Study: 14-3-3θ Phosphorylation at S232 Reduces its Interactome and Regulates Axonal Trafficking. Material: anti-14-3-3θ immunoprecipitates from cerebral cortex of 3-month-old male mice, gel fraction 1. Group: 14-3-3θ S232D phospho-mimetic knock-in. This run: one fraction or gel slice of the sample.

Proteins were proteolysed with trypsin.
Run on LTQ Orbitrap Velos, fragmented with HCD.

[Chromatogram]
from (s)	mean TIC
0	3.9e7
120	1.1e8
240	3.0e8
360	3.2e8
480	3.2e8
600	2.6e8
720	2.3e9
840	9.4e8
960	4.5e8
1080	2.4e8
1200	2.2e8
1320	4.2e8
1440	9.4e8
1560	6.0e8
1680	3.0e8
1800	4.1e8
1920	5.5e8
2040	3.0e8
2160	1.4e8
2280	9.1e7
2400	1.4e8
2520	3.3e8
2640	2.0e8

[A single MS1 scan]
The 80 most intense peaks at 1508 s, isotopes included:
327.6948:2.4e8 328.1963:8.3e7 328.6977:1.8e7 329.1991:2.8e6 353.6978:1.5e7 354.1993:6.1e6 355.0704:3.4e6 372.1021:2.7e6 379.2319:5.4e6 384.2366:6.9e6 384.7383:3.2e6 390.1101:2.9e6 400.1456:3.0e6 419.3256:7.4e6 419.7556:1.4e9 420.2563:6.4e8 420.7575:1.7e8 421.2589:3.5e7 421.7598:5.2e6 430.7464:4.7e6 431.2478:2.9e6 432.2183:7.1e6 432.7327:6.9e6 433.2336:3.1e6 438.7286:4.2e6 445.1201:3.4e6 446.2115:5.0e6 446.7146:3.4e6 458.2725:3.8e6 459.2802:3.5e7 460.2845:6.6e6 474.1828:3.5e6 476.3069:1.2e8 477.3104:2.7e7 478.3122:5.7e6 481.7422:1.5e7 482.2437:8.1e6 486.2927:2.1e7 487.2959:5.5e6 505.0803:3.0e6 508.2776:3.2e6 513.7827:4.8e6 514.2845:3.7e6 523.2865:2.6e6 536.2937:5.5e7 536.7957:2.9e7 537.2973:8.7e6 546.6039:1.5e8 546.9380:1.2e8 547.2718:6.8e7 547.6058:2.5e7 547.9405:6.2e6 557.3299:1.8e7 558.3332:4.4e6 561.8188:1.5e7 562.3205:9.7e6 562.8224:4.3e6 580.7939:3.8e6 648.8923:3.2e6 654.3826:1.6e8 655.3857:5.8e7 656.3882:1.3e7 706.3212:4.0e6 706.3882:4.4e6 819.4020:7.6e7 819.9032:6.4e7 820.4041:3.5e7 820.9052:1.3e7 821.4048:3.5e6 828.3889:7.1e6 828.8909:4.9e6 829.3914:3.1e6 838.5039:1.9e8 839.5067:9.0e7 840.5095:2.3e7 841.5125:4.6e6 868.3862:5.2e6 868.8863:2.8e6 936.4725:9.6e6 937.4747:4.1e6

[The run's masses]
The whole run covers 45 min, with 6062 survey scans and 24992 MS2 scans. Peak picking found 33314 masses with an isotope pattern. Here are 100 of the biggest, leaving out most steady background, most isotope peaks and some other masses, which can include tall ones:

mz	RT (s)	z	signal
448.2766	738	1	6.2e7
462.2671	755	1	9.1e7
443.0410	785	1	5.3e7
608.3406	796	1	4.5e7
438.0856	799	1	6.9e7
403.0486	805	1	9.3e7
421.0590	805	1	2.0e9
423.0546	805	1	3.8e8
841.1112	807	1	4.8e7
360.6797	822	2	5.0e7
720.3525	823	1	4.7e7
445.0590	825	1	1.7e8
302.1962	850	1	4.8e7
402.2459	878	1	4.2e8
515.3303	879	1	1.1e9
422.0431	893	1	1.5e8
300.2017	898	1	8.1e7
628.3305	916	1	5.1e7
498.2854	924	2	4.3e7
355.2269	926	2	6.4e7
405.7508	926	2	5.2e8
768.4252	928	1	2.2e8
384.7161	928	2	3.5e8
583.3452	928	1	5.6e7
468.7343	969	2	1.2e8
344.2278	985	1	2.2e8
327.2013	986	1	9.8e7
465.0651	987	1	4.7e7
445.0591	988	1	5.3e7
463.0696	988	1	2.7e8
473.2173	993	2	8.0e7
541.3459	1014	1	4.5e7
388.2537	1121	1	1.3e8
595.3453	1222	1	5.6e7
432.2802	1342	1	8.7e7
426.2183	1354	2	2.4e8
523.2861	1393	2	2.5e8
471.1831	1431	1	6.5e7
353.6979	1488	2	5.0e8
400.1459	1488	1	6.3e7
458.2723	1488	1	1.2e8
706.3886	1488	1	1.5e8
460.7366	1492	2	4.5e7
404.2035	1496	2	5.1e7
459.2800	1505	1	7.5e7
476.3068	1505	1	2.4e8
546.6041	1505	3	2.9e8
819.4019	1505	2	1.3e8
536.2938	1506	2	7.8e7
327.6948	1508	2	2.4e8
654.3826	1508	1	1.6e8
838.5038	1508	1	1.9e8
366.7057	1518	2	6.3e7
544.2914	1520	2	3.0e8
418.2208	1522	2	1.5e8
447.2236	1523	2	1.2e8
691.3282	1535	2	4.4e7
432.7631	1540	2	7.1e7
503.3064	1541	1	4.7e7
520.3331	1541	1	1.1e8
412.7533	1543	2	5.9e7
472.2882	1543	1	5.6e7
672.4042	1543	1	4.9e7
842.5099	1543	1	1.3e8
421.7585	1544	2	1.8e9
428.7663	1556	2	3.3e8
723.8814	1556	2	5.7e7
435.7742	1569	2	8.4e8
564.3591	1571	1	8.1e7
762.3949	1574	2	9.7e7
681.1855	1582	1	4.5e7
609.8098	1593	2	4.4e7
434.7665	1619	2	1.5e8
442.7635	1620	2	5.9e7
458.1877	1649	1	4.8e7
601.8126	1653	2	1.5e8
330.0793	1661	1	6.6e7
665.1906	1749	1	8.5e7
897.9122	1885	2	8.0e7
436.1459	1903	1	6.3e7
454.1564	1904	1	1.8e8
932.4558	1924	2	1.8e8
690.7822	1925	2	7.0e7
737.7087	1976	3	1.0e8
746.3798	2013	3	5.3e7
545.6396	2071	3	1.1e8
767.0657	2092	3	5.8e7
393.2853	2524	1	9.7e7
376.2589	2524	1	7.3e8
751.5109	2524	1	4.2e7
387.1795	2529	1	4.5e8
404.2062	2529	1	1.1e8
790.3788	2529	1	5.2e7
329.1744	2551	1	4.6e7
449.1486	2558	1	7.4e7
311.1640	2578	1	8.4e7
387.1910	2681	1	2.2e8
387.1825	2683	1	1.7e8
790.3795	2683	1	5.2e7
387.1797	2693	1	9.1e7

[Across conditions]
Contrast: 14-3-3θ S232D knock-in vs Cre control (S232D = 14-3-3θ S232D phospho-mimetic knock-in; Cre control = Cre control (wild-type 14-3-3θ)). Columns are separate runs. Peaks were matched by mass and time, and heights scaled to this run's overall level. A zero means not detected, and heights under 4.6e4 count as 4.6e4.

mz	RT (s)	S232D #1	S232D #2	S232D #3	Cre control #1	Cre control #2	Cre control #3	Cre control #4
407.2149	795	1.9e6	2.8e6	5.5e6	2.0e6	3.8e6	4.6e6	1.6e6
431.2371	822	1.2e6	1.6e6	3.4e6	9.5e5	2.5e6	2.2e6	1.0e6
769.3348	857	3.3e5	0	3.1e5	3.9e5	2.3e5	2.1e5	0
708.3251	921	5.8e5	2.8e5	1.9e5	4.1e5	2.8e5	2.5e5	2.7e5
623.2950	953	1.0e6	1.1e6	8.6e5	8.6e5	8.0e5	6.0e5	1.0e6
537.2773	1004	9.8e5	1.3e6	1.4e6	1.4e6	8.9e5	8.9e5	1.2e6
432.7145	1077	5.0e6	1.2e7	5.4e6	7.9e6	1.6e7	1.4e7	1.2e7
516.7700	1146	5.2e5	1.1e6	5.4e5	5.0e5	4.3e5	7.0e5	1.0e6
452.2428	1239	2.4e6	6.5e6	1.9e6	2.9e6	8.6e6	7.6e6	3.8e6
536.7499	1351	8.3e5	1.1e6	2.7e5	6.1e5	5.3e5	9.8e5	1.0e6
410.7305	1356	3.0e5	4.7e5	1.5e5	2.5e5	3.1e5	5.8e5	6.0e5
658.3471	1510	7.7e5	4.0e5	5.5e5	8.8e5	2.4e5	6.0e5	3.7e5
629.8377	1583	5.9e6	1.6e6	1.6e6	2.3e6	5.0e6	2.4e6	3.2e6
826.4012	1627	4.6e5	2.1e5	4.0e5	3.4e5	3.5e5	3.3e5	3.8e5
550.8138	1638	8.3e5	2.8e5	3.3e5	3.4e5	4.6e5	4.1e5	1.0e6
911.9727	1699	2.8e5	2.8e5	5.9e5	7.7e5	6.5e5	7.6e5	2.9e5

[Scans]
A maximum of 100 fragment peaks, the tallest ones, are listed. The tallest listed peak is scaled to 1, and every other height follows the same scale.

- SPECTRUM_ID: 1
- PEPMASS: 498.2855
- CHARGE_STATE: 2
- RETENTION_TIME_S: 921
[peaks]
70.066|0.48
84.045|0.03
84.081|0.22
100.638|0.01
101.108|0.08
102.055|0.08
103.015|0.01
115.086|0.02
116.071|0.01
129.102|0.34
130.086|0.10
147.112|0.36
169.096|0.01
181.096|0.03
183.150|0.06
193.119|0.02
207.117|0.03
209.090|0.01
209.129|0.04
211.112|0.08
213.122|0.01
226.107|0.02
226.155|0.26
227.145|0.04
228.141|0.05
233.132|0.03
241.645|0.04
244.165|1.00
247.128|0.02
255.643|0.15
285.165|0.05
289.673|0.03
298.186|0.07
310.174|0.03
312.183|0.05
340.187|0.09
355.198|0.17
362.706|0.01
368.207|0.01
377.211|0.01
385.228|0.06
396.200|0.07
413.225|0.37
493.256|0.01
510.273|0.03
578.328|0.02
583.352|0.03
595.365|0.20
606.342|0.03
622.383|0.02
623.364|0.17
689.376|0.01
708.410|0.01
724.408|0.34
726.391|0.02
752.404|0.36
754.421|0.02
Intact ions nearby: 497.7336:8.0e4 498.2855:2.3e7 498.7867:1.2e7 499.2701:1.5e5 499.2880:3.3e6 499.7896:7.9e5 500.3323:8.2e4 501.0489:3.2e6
ID: ARGQPLEPK
How sure: very strong
Runners-up: none
Fragment matches: 70.066 immonium P | 84.045 immonium E-H2O | 84.081 immonium K-NH3 | 101.108 immonium K | 102.055 immonium E | 129.102 y1-H2O | 130.086 y1-NH3 | 147.112 y1 | 207.117 b4 2+ | 226.155 y2-H2O | 228.141 b2 | 244.165 y2 | 247.128 b5-NH3 2+ | 255.643 b5 2+ | 285.165 b3 | 312.183 b6 2+ | 340.187 internal-PLE | 355.198 y3-H2O | 385.228 a4 | 396.200 b4-NH3 | 413.225 b4 | 493.256 b5-NH3 | 510.273 b5 | 583.352 y5 | 595.365 a6 | 606.342 b6-NH3 | 623.364 b6 | 724.408 a7 | 752.404 b7

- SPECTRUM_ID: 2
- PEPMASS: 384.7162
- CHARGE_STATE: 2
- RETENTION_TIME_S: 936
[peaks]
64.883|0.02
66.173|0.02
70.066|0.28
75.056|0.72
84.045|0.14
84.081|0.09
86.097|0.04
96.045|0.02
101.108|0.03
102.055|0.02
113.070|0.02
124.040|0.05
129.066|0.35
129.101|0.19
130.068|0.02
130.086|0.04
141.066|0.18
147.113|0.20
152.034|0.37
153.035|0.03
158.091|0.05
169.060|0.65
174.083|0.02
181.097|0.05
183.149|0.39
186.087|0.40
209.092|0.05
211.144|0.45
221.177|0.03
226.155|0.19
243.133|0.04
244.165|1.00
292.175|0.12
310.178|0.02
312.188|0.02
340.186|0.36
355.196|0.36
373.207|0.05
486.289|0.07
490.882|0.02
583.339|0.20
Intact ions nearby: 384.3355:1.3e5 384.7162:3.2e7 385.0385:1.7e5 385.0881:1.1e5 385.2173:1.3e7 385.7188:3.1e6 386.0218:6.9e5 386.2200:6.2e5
Compared with scan 1, the neutral mass is about 227.14 Da lighter. Shared peaks include that scan's y1, y2 and y5. Moved by the same mass: that scan's b4 to 186.087 (b2 here).
ID: GQPLEPK
How sure: very strong
Runners-up: none
Fragment matches: 70.066 immonium P | 84.045 immonium E-H2O | 84.081 immonium K-NH3 | 86.097 immonium L/I | 101.108 immonium K | 102.055 immonium E | 129.101 y1-H2O | 130.086 y1-NH3 | 147.113 y1 | 158.091 a2 | 169.060 b2-NH3 | 183.149 internal-PL-CO | 186.087 b2 | 211.144 internal-PL | 226.155 y2-H2O | 243.133 internal-LE | 244.165 y2 | 292.175 y5 2+ | 340.186 internal-PLE | 355.196 y3-H2O | 373.207 y3 | 486.289 y4 | 583.339 y5

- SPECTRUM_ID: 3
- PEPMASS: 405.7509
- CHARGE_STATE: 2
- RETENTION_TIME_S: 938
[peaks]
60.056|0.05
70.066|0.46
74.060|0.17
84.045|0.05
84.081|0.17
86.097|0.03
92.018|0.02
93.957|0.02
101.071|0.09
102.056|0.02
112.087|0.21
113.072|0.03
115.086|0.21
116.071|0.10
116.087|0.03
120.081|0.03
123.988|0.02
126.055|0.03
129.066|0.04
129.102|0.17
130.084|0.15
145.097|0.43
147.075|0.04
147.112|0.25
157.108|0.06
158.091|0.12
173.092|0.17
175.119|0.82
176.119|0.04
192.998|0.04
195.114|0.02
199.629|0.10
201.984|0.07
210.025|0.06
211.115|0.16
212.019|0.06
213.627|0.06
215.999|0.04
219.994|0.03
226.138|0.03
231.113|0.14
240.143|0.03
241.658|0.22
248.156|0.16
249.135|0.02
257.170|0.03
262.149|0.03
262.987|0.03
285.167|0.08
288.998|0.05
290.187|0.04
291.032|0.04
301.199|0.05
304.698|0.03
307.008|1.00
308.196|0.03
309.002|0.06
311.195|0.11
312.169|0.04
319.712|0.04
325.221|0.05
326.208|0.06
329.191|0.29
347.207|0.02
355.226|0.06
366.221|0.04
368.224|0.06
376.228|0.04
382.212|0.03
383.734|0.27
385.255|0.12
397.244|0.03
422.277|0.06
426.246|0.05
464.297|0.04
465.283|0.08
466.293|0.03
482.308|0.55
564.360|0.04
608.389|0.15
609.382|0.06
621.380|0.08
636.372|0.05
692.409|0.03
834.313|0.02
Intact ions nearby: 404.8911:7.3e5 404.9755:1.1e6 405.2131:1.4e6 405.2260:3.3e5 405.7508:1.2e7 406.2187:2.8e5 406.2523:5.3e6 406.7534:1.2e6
ID: TARPPLR
How sure: strong
Runners-up: none
Fragment matches: 70.066 immonium P | 74.060 a1 | 86.097 immonium L/I | 112.087 immonium R-NH3 | 145.097 a2 | 157.108 y1-H2O | 158.091 y1-NH3 | 173.092 b2 | 175.119 y1 | 195.114 internal-PP | 213.627 b4 2+ | 241.658 y4 2+ | 262.149 b5 2+ | 301.199 a3 | 308.196 internal-PPL | 311.195 y5-NH3 2+ | 312.169 b3-NH3 | 319.712 y5 2+ | 329.191 b3 | 355.226 y6 2+ | 368.224 y3-NH3 | 385.255 y3 | 426.246 b4 | 464.297 y4-H2O | 465.283 y4-NH3 | 482.308 y4 | 608.389 a6 | 621.380 y5-NH3 | 636.372 b6 | 692.409 y6-NH3

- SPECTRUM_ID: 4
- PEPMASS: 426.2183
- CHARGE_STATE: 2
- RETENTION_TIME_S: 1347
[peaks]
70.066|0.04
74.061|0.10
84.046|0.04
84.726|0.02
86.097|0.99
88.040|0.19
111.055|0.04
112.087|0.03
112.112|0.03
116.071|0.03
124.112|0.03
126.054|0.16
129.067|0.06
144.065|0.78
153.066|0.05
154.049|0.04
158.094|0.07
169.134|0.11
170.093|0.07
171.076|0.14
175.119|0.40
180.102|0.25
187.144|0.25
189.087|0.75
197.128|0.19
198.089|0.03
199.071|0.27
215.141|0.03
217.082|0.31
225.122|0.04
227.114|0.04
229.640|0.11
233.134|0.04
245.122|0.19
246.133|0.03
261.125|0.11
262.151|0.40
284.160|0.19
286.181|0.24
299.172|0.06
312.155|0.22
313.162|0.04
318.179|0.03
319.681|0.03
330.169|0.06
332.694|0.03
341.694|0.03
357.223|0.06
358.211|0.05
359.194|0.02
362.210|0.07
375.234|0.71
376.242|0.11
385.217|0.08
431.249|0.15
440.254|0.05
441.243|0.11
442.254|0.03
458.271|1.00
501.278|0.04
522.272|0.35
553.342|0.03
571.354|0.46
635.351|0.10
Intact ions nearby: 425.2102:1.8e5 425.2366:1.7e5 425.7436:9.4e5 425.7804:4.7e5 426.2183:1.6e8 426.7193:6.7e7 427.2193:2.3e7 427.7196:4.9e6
ID: DTLM(+15.99)ISR
How sure: very strong
Runners-up: none
Fragment matches: 74.061 immonium T | 86.097 immonium L/I | 88.040 a1 | 112.087 immonium R-NH3 | 158.094 y1-NH3 | 175.119 y1 | 189.087 a2 | 199.071 b2-H2O | 217.082 b2 | 245.122 y2-NH3 | 261.125 internal-LM(+15.99) | 262.151 y2 | 286.181 y5-CH4SO 2+ | 312.155 b3-H2O | 318.179 y5 2+ | 330.169 b3 | 357.223 y3-H2O | 358.211 y3-NH3 | 375.234 y3 | 458.271 y4-CH4SO | 522.272 y4 | 571.354 y5-CH4SO | 635.351 y5

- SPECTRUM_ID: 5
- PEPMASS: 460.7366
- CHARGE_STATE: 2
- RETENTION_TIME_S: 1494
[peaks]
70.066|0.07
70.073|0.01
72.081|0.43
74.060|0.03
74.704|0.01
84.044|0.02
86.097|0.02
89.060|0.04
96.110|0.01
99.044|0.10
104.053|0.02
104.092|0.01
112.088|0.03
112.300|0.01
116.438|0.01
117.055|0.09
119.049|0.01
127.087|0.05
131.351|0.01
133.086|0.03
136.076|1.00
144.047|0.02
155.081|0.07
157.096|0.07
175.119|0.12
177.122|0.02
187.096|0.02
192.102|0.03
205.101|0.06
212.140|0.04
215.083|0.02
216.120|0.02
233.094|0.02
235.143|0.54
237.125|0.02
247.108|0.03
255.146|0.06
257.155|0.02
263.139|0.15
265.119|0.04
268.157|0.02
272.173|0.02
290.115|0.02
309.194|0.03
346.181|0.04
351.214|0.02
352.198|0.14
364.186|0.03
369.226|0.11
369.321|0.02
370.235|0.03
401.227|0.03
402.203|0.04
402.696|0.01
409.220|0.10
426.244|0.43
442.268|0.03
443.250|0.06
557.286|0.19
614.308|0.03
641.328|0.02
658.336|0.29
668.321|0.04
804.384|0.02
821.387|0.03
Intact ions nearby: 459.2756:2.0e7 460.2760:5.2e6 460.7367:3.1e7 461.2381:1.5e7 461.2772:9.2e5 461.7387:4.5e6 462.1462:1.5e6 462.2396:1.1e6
ID: VYTMGPPR
How sure: very strong
Runners-up: none
Fragment matches: 70.066 immonium P | 72.081 immonium V | 74.060 immonium T | 104.053 immonium M | 112.088 immonium R-NH3 | 127.087 internal-GP-CO | 136.076 immonium Y | 155.081 internal-GP | 175.119 y1 | 205.101 internal-TM-CO | 215.083 internal-TM-H2O | 233.094 internal-TM | 235.143 a2 | 237.125 internal-YT-CO | 247.108 internal-YT-H2O | 255.146 y2-NH3 | 263.139 b2 | 265.119 internal-YT | 272.173 y2 | 290.115 internal-TMG | 346.181 b3-H2O | 351.214 y3-H2O | 352.198 y3-NH3 | 364.186 b3 | 369.226 y3 | 402.203 y7-H2O 2+ | 402.696 y7-NH3 2+ | 409.220 y4-NH3 | 426.244 y4 | 557.286 y5 | 658.336 y6 | 804.384 y7-NH3 | 821.387 y7

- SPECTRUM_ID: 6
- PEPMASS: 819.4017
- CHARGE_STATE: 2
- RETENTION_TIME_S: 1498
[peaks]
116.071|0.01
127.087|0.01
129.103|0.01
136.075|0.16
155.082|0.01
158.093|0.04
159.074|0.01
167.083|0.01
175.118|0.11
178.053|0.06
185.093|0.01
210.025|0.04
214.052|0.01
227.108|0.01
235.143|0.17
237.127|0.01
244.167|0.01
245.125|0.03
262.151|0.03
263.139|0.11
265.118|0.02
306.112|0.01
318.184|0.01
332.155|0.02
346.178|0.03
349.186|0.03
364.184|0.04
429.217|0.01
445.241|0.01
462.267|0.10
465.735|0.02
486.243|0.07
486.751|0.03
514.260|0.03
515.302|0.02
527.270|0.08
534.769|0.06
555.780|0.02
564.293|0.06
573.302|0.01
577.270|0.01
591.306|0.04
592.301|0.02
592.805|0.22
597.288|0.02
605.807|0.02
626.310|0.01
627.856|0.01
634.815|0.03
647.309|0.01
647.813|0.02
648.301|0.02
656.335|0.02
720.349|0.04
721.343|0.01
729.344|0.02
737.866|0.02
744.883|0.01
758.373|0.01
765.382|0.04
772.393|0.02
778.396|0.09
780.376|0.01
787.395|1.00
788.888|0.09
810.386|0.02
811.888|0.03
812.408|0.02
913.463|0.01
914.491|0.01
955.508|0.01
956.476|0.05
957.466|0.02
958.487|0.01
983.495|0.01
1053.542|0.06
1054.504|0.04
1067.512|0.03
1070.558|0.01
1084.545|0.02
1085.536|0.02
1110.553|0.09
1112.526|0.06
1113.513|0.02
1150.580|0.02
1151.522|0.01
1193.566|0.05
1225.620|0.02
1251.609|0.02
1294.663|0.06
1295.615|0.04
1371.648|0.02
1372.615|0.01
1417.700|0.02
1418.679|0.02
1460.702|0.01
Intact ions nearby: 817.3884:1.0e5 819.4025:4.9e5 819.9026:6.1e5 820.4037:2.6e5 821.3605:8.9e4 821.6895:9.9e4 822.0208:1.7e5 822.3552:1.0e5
Relative to scan 5, this peptide measures about 717.33 Da heavier. Recurring here: scan 5's b2, b3 and y1.
ID: VYTM(+15.99)GPPREELSSR
How sure: very strong
Runners-up: none
Fragment matches: 136.075 immonium Y | 158.093 y1-NH3 | 175.118 y1 | 235.143 a2 | 245.125 b2-H2O | 262.151 y2 | 263.139 b2 | 306.112 internal-TM(+15.99)G | 332.155 y3-NH3 | 346.178 b3-H2O | 349.186 y3 | 364.184 b3 | 445.241 y4-NH3 | 462.267 y4 | 527.270 y9-NH3 2+ | 555.780 y10-NH3 2+ | 564.293 y10 2+ | 573.302 y5-H2O | 591.306 y5 | 720.349 y6 | 810.386 p-H2O 2+ | 955.508 y8-H2O | 956.476 y8-NH3 | 983.495 b9-CH4SO | 1053.542 y9-NH3 | 1070.558 y9 | 1110.553 y10-NH3 | 1225.620 b11-CH4SO

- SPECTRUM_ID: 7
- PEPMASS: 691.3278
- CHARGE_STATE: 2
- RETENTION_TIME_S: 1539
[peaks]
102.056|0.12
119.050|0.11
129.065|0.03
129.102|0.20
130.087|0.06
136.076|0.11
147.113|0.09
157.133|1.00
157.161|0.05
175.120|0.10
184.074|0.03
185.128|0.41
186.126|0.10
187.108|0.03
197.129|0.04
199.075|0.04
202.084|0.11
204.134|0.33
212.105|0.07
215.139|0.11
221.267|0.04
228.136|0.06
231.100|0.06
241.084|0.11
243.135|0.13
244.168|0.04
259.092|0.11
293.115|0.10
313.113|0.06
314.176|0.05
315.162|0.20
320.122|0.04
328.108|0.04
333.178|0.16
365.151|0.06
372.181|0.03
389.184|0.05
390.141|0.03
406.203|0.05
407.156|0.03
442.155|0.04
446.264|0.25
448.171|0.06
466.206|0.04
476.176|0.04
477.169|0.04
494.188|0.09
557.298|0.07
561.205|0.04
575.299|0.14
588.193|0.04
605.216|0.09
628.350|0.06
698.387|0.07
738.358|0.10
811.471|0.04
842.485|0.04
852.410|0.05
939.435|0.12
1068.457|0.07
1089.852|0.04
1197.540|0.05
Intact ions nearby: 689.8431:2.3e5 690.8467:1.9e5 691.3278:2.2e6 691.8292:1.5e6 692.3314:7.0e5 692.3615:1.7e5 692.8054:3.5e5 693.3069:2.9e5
ID: ALEESNYELEGK
How sure: very strong
Runners-up: none
From: Keratin, type I cytoskeletal 10 (KRT10, P13645, Homo sapiens) (or a close relative), a common contaminant
Fragment matches: 102.056 immonium E | 129.102 y1-H2O | 130.087 y1-NH3 | 136.076 immonium Y | 147.113 y1 | 157.133 a2 | 184.074 internal-SN-H2O | 185.128 b2 | 187.108 y2-NH3 | 202.084 internal-SN | 204.134 y2 | 215.139 internal-LE-CO | 231.100 internal-EE-CO | 241.084 internal-EE-H2O | 243.135 internal-LE | 259.092 internal-EE | 293.115 internal-YE | 314.176 b3 | 315.162 y3-H2O | 333.178 y3 | 407.156 internal-NYE | 446.264 y4 | 494.188 internal-ESNY | 557.298 y5-H2O | 575.299 y5 | 738.358 y6 | 852.410 y7 | 939.435 y8 | 1197.540 y10

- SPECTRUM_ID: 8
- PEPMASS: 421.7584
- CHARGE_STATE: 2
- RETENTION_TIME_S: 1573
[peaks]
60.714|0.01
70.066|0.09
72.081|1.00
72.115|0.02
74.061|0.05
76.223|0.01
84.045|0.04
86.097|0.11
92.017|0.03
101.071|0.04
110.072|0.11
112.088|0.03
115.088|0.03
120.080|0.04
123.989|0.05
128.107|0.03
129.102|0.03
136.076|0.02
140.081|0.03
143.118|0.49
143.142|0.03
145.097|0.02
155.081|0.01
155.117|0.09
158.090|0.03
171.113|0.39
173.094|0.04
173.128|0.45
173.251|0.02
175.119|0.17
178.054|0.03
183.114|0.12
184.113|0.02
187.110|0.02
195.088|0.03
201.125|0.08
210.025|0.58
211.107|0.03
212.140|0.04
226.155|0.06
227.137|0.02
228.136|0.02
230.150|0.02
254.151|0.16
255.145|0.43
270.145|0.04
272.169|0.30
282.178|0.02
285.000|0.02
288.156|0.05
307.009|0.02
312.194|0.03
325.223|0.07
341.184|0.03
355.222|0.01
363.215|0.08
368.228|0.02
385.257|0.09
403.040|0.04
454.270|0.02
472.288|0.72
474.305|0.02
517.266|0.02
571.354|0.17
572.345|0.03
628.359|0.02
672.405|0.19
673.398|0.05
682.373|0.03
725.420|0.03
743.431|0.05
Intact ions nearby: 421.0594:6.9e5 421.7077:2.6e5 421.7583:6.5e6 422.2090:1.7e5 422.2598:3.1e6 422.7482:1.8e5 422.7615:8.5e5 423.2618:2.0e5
ID: VATVSLPR
How sure: very strong
Runners-up: none
From: Trypsin (P00761, Sus scrofa), a common contaminant
Fragment matches: 70.066 immonium P | 72.081 immonium V | 74.061 immonium T | 86.097 immonium L/I | 112.088 immonium R-NH3 | 143.118 a2 | 145.097 internal-AT-CO | 155.081 internal-AT-H2O | 158.090 y1-NH3 | 171.113 b2 | 173.094 internal-AT | 173.128 internal-TV-CO | 175.119 y1 | 183.114 internal-TV-H2O | 187.110 internal-VS | 201.125 internal-TV | 228.136 y4-NH3 2+ | 254.151 b3-H2O | 255.145 y2-NH3 | 270.145 internal-TVS-H2O | 272.169 y2 | 288.156 internal-TVS | 363.215 y7-H2O 2+ | 368.228 y3-NH3 | 385.257 y3 | 472.288 y4 | 672.405 y6

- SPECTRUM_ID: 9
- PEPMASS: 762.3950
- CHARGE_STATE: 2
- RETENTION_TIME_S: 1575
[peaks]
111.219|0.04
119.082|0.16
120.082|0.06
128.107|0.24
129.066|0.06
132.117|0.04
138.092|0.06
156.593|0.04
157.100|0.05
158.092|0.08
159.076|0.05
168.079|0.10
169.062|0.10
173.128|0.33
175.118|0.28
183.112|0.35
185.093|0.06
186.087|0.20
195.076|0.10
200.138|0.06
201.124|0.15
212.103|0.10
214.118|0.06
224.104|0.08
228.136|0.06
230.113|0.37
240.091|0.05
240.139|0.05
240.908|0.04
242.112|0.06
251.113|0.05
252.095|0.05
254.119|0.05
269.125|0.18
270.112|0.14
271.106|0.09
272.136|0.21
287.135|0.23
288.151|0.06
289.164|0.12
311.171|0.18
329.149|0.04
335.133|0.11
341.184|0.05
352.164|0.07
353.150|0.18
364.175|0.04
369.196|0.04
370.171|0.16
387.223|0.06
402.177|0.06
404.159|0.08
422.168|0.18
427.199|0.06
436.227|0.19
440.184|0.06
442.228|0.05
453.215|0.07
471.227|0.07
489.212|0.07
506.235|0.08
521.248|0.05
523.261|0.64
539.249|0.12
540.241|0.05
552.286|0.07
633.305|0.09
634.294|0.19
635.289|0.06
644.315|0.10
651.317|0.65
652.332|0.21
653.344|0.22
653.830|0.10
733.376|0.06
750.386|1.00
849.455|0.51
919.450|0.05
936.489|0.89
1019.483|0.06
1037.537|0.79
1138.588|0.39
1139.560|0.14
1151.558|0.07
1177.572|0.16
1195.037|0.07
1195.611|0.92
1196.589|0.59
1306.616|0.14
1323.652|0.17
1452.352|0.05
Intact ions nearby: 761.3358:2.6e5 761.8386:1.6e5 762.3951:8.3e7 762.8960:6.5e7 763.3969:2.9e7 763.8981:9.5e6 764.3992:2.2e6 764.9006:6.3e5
ID: VTQGTTSVVQSFNR
How sure: very strong
Runners-up: none
Fragment matches: 120.082 immonium F | 158.092 y1-NH3 | 159.076 internal-GT | 173.128 a2 | 175.118 y1 | 183.112 b2-H2O | 186.087 internal-QG | 200.138 internal-VQ-CO | 201.124 b2 | 212.103 internal-TQ-H2O | 228.136 internal-VQ | 230.113 internal-TQ | 269.125 internal-TQG-H2O | 272.136 y2-NH3 | 287.135 internal-TQG | 289.164 y2 | 311.171 b3-H2O | 387.223 internal-TSVV | 436.227 y3 | 506.235 y4-NH3 | 523.261 y4 | 633.305 y5-H2O | 634.294 y5-NH3 | 651.317 y5 | 653.830 y12-NH3 2+ | 733.376 y6-NH3 | 750.386 y6 | 849.455 y7 | 919.450 y8-NH3 | 936.489 y8 | 1037.537 y9 | 1138.588 y10 | 1195.611 y11 | 1306.616 y12-NH3 | 1323.652 y12

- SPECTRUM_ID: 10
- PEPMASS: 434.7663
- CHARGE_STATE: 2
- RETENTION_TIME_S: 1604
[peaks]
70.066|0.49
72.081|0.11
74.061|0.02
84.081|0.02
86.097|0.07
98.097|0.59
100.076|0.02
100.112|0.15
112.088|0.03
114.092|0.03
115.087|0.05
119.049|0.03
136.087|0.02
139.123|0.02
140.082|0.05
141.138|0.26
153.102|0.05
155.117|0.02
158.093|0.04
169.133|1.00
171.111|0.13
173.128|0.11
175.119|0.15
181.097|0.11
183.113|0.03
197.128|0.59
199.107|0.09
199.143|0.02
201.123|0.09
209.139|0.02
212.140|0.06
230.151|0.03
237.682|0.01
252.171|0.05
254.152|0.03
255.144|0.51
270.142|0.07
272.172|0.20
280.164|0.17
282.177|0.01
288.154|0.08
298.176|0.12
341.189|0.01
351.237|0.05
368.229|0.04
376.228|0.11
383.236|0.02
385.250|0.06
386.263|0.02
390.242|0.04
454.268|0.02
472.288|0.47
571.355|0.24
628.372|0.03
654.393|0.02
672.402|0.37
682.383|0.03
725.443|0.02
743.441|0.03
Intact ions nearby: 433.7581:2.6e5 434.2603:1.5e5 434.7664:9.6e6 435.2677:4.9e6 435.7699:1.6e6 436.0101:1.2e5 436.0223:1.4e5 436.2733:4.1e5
ID: LSPVISPR
How sure: strong
Runners-up: none
From: Phosphodiesterase (Pde4d, F6QFD1)
Fragment matches: 70.066 immonium P | 72.081 immonium V | 86.097 immonium L/I | 112.088 immonium R-NH3 | 158.093 y1-NH3 | 173.128 a2 | 175.119 y1 | 183.113 b2-H2O | 201.123 b2 | 255.144 y2-NH3 | 272.172 y2 | 280.164 b3-H2O | 298.176 b3 | 341.189 y3-H2O | 472.288 y4 | 571.355 y5

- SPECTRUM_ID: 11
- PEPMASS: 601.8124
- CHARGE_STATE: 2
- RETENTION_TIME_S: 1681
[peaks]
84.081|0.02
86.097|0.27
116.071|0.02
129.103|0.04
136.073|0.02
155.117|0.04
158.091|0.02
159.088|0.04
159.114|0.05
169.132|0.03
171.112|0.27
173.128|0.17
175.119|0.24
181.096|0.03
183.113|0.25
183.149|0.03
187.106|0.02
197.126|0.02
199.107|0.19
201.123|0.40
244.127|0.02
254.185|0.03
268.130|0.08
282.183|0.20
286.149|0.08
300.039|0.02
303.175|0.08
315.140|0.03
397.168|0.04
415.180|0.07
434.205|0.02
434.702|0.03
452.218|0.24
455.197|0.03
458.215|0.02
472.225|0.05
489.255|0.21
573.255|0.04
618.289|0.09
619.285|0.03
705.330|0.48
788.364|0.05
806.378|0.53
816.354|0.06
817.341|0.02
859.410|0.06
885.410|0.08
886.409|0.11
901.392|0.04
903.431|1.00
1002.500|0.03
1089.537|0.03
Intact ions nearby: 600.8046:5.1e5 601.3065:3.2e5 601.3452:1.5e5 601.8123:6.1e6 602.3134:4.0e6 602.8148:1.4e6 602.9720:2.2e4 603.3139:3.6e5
ID: LSVPTSEWQR
How sure: very strong
Runners-up: none
Fragment matches: 86.097 immonium L/I | 158.091 y1-NH3 | 159.114 internal-SV-CO | 169.132 internal-VP-CO | 171.112 internal-PT-CO | 173.128 a2 | 175.119 y1 | 181.096 internal-PT-H2O | 183.113 b2-H2O | 187.106 internal-SV | 197.126 internal-VP | 199.107 internal-PT | 201.123 b2 | 282.183 b3-H2O | 286.149 y2-NH3 | 303.175 y2 | 415.180 internal-PTSE | 452.218 y7 2+ | 472.225 y3-NH3 | 489.255 y3 | 705.330 y5 | 788.364 y6-H2O | 806.378 y6 | 885.410 y7-H2O | 886.409 y7-NH3 | 903.431 y7 | 1002.500 y8 | 1089.537 y9

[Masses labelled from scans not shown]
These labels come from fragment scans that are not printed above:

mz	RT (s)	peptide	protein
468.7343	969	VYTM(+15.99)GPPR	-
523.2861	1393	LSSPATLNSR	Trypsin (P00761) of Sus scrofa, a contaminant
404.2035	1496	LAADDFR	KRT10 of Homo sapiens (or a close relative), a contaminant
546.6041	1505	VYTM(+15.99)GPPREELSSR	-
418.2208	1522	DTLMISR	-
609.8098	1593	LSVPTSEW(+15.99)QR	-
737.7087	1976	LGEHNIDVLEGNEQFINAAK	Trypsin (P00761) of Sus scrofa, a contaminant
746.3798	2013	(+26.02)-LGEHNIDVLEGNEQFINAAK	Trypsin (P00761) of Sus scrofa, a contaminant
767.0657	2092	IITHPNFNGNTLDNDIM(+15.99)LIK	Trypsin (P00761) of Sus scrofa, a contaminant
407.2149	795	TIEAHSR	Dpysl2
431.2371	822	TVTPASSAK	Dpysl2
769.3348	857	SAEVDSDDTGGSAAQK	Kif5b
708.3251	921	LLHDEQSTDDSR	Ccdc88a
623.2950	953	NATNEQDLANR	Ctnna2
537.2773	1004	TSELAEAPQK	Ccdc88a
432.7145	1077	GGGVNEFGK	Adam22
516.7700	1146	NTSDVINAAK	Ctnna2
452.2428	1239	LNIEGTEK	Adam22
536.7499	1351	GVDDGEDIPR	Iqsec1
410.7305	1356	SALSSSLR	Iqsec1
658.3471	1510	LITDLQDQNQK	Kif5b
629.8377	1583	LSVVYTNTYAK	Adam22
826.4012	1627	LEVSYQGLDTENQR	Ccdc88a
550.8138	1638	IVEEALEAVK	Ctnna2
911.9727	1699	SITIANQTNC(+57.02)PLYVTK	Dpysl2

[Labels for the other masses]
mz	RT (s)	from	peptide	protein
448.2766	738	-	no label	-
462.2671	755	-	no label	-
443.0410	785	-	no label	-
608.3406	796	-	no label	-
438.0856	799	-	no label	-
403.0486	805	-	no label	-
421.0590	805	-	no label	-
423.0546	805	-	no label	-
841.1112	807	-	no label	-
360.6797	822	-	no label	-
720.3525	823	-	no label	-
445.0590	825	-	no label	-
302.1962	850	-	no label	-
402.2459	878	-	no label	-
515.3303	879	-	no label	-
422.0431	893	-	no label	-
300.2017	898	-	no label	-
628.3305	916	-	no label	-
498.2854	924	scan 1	ARGQPLEPK	-
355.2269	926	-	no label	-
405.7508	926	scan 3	TARPPLR	-
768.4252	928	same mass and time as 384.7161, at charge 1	GQPLEPK	-
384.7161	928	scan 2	GQPLEPK	-
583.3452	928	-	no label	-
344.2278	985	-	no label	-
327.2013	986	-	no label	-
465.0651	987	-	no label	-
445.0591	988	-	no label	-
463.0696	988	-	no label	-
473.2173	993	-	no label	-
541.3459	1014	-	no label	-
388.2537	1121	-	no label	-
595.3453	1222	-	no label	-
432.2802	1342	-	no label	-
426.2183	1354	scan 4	DTLM(+15.99)ISR	-
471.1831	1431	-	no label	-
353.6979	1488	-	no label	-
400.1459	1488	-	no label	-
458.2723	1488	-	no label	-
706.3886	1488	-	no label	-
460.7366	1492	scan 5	VYTMGPPR	-
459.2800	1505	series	probably an ethoxylated polymer, one of a series 44.026 Da apart in neutral mass	-
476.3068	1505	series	probably an ethoxylated polymer, one of a series 44.026 Da apart in neutral mass	-
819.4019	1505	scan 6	VYTM(+15.99)GPPREELSSR	-
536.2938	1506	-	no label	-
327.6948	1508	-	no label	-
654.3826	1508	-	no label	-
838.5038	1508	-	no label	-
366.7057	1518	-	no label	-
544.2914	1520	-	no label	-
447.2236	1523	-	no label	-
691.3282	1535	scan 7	ALEESNYELEGK	KRT10 of Homo sapiens (or a close relative), a contaminant
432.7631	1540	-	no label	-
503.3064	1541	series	probably an ethoxylated polymer, one of a series 44.026 Da apart in neutral mass	-
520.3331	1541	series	probably an ethoxylated polymer, one of a series 44.026 Da apart in neutral mass	-
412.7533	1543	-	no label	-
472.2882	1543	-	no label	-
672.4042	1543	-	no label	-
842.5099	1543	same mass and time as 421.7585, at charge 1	VATVSLPR	Trypsin (P00761) of Sus scrofa, a contaminant
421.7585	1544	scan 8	VATVSLPR	Trypsin (P00761) of Sus scrofa, a contaminant
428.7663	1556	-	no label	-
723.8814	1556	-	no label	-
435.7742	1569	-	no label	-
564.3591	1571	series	probably an ethoxylated polymer, one of a series 44.026 Da apart in neutral mass	-
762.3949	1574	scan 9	VTQGTTSVVQSFNR	-
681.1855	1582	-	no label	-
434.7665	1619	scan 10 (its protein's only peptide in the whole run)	LSPVISPR	Pde4d (rests on one peptide)
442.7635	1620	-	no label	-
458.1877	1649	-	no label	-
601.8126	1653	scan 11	LSVPTSEWQR	-
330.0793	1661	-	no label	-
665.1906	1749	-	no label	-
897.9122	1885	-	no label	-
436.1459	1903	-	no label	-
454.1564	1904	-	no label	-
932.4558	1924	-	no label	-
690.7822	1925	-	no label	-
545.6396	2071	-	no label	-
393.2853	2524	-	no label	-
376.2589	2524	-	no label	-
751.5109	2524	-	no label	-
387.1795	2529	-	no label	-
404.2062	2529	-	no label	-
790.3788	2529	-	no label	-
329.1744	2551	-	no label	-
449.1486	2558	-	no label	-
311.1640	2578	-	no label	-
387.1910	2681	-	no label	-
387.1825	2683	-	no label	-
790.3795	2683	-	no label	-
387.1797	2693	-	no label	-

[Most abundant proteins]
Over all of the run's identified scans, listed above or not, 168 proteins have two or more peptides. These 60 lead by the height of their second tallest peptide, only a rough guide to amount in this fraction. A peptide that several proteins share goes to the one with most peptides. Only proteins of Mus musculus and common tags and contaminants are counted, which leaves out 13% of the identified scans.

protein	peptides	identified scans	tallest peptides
Trypsin (P00761, Sus scrofa), a common contaminant	22	170	1.8e9 2.5e8 1.0e8
Keratin, type I cytoskeletal 10 (KRT10, P13645, Homo sapiens), a common contaminant	32	182	5.1e7 4.4e7 1.9e7
Keratin, type II cytoskeletal 1 (KRT1, P04264, Homo sapiens), a common contaminant	37	155	3.3e7 3.2e7 2.1e7
Keratin, type II cytoskeletal 2 epidermal (KRT2, P35908, Homo sapiens), a common contaminant	28	77	1.4e7 1.2e7 9.4e6
Keratin, type I cytoskeletal 9 (KRT9, P35527, Homo sapiens), a common contaminant	18	43	7.1e6 6.9e6 6.9e6
Calcium/calmodulin-dependent protein kinase type II subunit alpha (Camk2a, P11798)	16	43	6.9e6 6.4e6 3.3e6
Disintegrin and metalloproteinase domain-containing protein 22 (Adam22, Q9R1V6)	18	50	1.5e7 6.0e6 5.9e6
Leucine-rich glioma-inactivated protein 1 (Lgi1, Q9JIA1)	15	42	6.3e6 6.0e6 2.3e6
Sodium/potassium-transporting ATPase subunit alpha-3 (Atp1a3, Q6PIC6)	32	92	6.9e6 5.8e6 5.7e6
SRC kinase signaling inhibitor 1 (Srcin1, Q9QWI6)	63	204	1.4e7 5.3e6 5.1e6
14-3-3 protein theta (Ywhaq, P68254)	14	37	5.6e6 5.3e6 4.4e6
Serine/threonine-protein kinase MARK1 (Mark1, Q8VHJ5)	16	27	8.0e6 5.1e6 4.9e6
Heat shock cognate 71 kDa protein (Hspa8, P63017)	25	58	3.9e6 3.3e6 2.8e6
Excitatory amino acid transporter 2 (Slc1a2, P43006)	7	21	3.7e6 3.3e6 2.4e6
14-3-3 protein zeta/delta (Ywhaz, P63101)	8	20	3.1e6 3.1e6 2.5e6
Plasma membrane calcium-transporting ATPase 1 (Atp2b1, G5E829)	7	9	3.2e6 2.8e6 5.1e5
Spectrin beta chain, non-erythrocytic 1 (Sptbn1, Q62261)	23	28	9.2e6 2.7e6 1.3e6
Neurofilament light polypeptide (Nefl, P08551)	16	22	2.8e6 2.7e6 2.1e6
Dihydropyrimidinase-related protein 2 (Dpysl2, O08553)	19	44	5.2e6 2.6e6 2.1e6
Ras/Rap GTPase-activating protein SynGAP (Syngap1, F6SEU4)	14	24	2.7e6 2.5e6 2.5e6
Myelin proteolipid protein (Plp1, P60202)	5	10	3.2e6 2.4e6 1.8e6
Spectrin alpha chain, non-erythrocytic 1 (Sptan1, P16546)	35	44	2.6e6 2.3e6 2.0e6
Girdin (Ccdc88a, Q5SNZ0)	23	24	9.3e6 2.2e6 1.5e6
IQ motif and SEC7 domain-containing protein 1 (Iqsec1, Q8R0S2)	12	24	4.5e6 2.2e6 8.9e5
Catenin alpha-2 (Ctnna2, Q61301)	9	10	2.4e6 2.2e6 1.7e6
Immunoglobulin G-binding protein G (spg, P06654, Streptococcus sp.), a common contaminant	4	6	2.6e6 2.0e6 1.9e6
SLIT-ROBO Rho GTPase-activating protein 2 (Srgap2, Q91Z67)	9	14	2.7e6 1.9e6 7.1e5
Keratin, type I cytoskeletal 14 (KRT14, P02533, Homo sapiens), a common contaminant	9	14	2.6e6 1.9e6 1.0e6
Sodium/potassium-transporting ATPase subunit alpha-1 (Atp1a1, Q8VDN2)	6	11	2.1e6 1.9e6 1.3e6
Sodium/potassium-transporting ATPase subunit alpha-2 (Atp1a2, Q6PIE5)	9	13	2.2e6 1.8e6 7.8e5
Plasma membrane calcium-transporting ATPase 2 (Atp2b2, Q9R0K7)	20	26	2.0e6 1.7e6 1.6e6
Plakophilin-4 (Pkp4, Q68FH0)	13	21	2.1e6 1.7e6 1.4e6
AP-2 complex subunit alpha-1 (Ap2a1, P17426)	8	14	3.3e6 1.6e6 1.1e6
Keratin, type II cytoskeletal 5 (KRT5, P13647, Homo sapiens), a common contaminant	6	14	2.2e6 1.6e6 8.3e5
Catenin beta-1 (Ctnnb1, Q02248)	11	21	2.3e6 1.5e6 8.4e5
HECT-type E3 ubiquitin transferase (Herc1, E9PZP8)	34	36	1.5e6 1.4e6 1.4e6
Kinesin heavy chain isoform 5C (Kif5c, P28738)	17	22	3.8e6 1.4e6 1.4e6
Cytoplasmic FMR1-interacting protein 2 (Cyfip2, Q5SQX6)	14	19	1.4e6 1.4e6 1.4e6
Potassium/sodium hyperpolarization-activated cyclic nucleotide-gated channel 2 (Hcn2, O88703)	10	19	4.4e6 1.4e6 1.4e6
Immunoglobulin heavy constant gamma 2B (Ighg2b, P01867)	7	15	3.6e6 1.4e6 1.4e6
Catenin delta-2 (Ctnnd2, O35927)	9	12	2.0e6 1.4e6 9.9e5
Albumin (ALB, P02768, Homo sapiens), a common contaminant	6	10	1.8e6 1.4e6 1.1e6
Protein bassoon (Bsn, O88737)	12	16	1.8e6 1.3e6 1.3e6
Breakpoint cluster region protein (Bcr, Q6PAJ1)	10	11	1.7e6 1.3e6 9.2e5
Liprin-alpha-3 (Ppfia3, P60469)	7	8	1.6e6 1.3e6 1.2e6
Kinesin light chain 2 (Klc2, O88448)	7	7	1.3e6 1.3e6 6.4e5
Rho guanine nucleotide exchange factor TIAM1 (Tiam1, Q60610)	4	4	1.3e6 1.3e6 2.7e5
V-type proton ATPase catalytic subunit A (Atp6v1a, P50516)	4	4	1.3e6 1.3e6 1.1e6
Rho guanine nucleotide exchange factor TIAM2 (Tiam2, Q6ZPF3)	3	3	1.3e6 1.3e6 8.0e5
Clathrin heavy chain 1 (Cltc, Q68FD5)	26	43	1.4e6 1.2e6 1.1e6
Serine/threonine-protein kinase DCLK1 (Dclk1, Q9JLM8)	11	16	1.4e6 1.2e6 7.9e5
Protein kinase C gamma type (Prkcg, P63318)	7	11	1.3e6 1.2e6 5.4e5
Dynamin-1 (Dnm1, P39053)	8	12	1.2e6 1.1e6 5.4e5
Microtubule-associated serine/threonine-protein kinase 3 (Mast3, Q3U214)	6	8	1.2e6 1.1e6 6.5e5
Actin, cytoplasmic 2 (Actg1, P63260) (or a close relative)	4	7	1.1e6 1.1e6 3.3e5
Neurofilament medium polypeptide (Nefm, P08553)	13	21	1.9e6 9.9e5 9.8e5
Microtubule-associated protein 2 (Map2, P20357)	6	11	1.2e6 9.9e5 7.3e5
Nck-associated protein 1 (Nckap1, P28660)	11	12	1.2e6 9.7e5 9.6e5
SLIT-ROBO Rho GTPase-activating protein 3 (Srgap3, Q812A2)	8	10	2.2e6 9.7e5 9.3e5
Phosphofurin acidic cluster sorting protein 1 (Pacs1, Q8K212)	7	10	1.4e6 9.2e5 6.5e5

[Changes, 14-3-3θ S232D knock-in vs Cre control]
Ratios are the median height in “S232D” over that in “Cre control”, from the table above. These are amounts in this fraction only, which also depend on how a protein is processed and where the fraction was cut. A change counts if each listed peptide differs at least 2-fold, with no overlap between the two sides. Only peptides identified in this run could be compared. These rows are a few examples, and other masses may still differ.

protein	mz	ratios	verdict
Kinesin-1 heavy chain (Kif5b, Q61768)	658.3471, 769.3348	1.1, 1.4	no clear difference
Girdin (Ccdc88a, Q5SNZ0)	537.2773, 708.3251, 826.4012	1.2, 1, 1.2	no clear difference
Dihydropyrimidinase-related protein 2 (Dpysl2, O08553)	407.2149, 431.2371, 911.9727	0.97, 1, 0.4	no clear difference
Catenin alpha-2 (Ctnna2, Q61301)	623.2950, 550.8138, 516.7700	1.2, 0.76, 0.9	no clear difference
IQ motif and SEC7 domain-containing protein 1 (Iqsec1, Q8R0S2)	536.7499, 410.7305	1, 0.674	no clear difference
Disintegrin and metalloproteinase domain-containing protein 22 (Adam22, Q9R1V6)	629.8377, 432.7145, 452.2428	0.57, 0.42, 0.42	no clear difference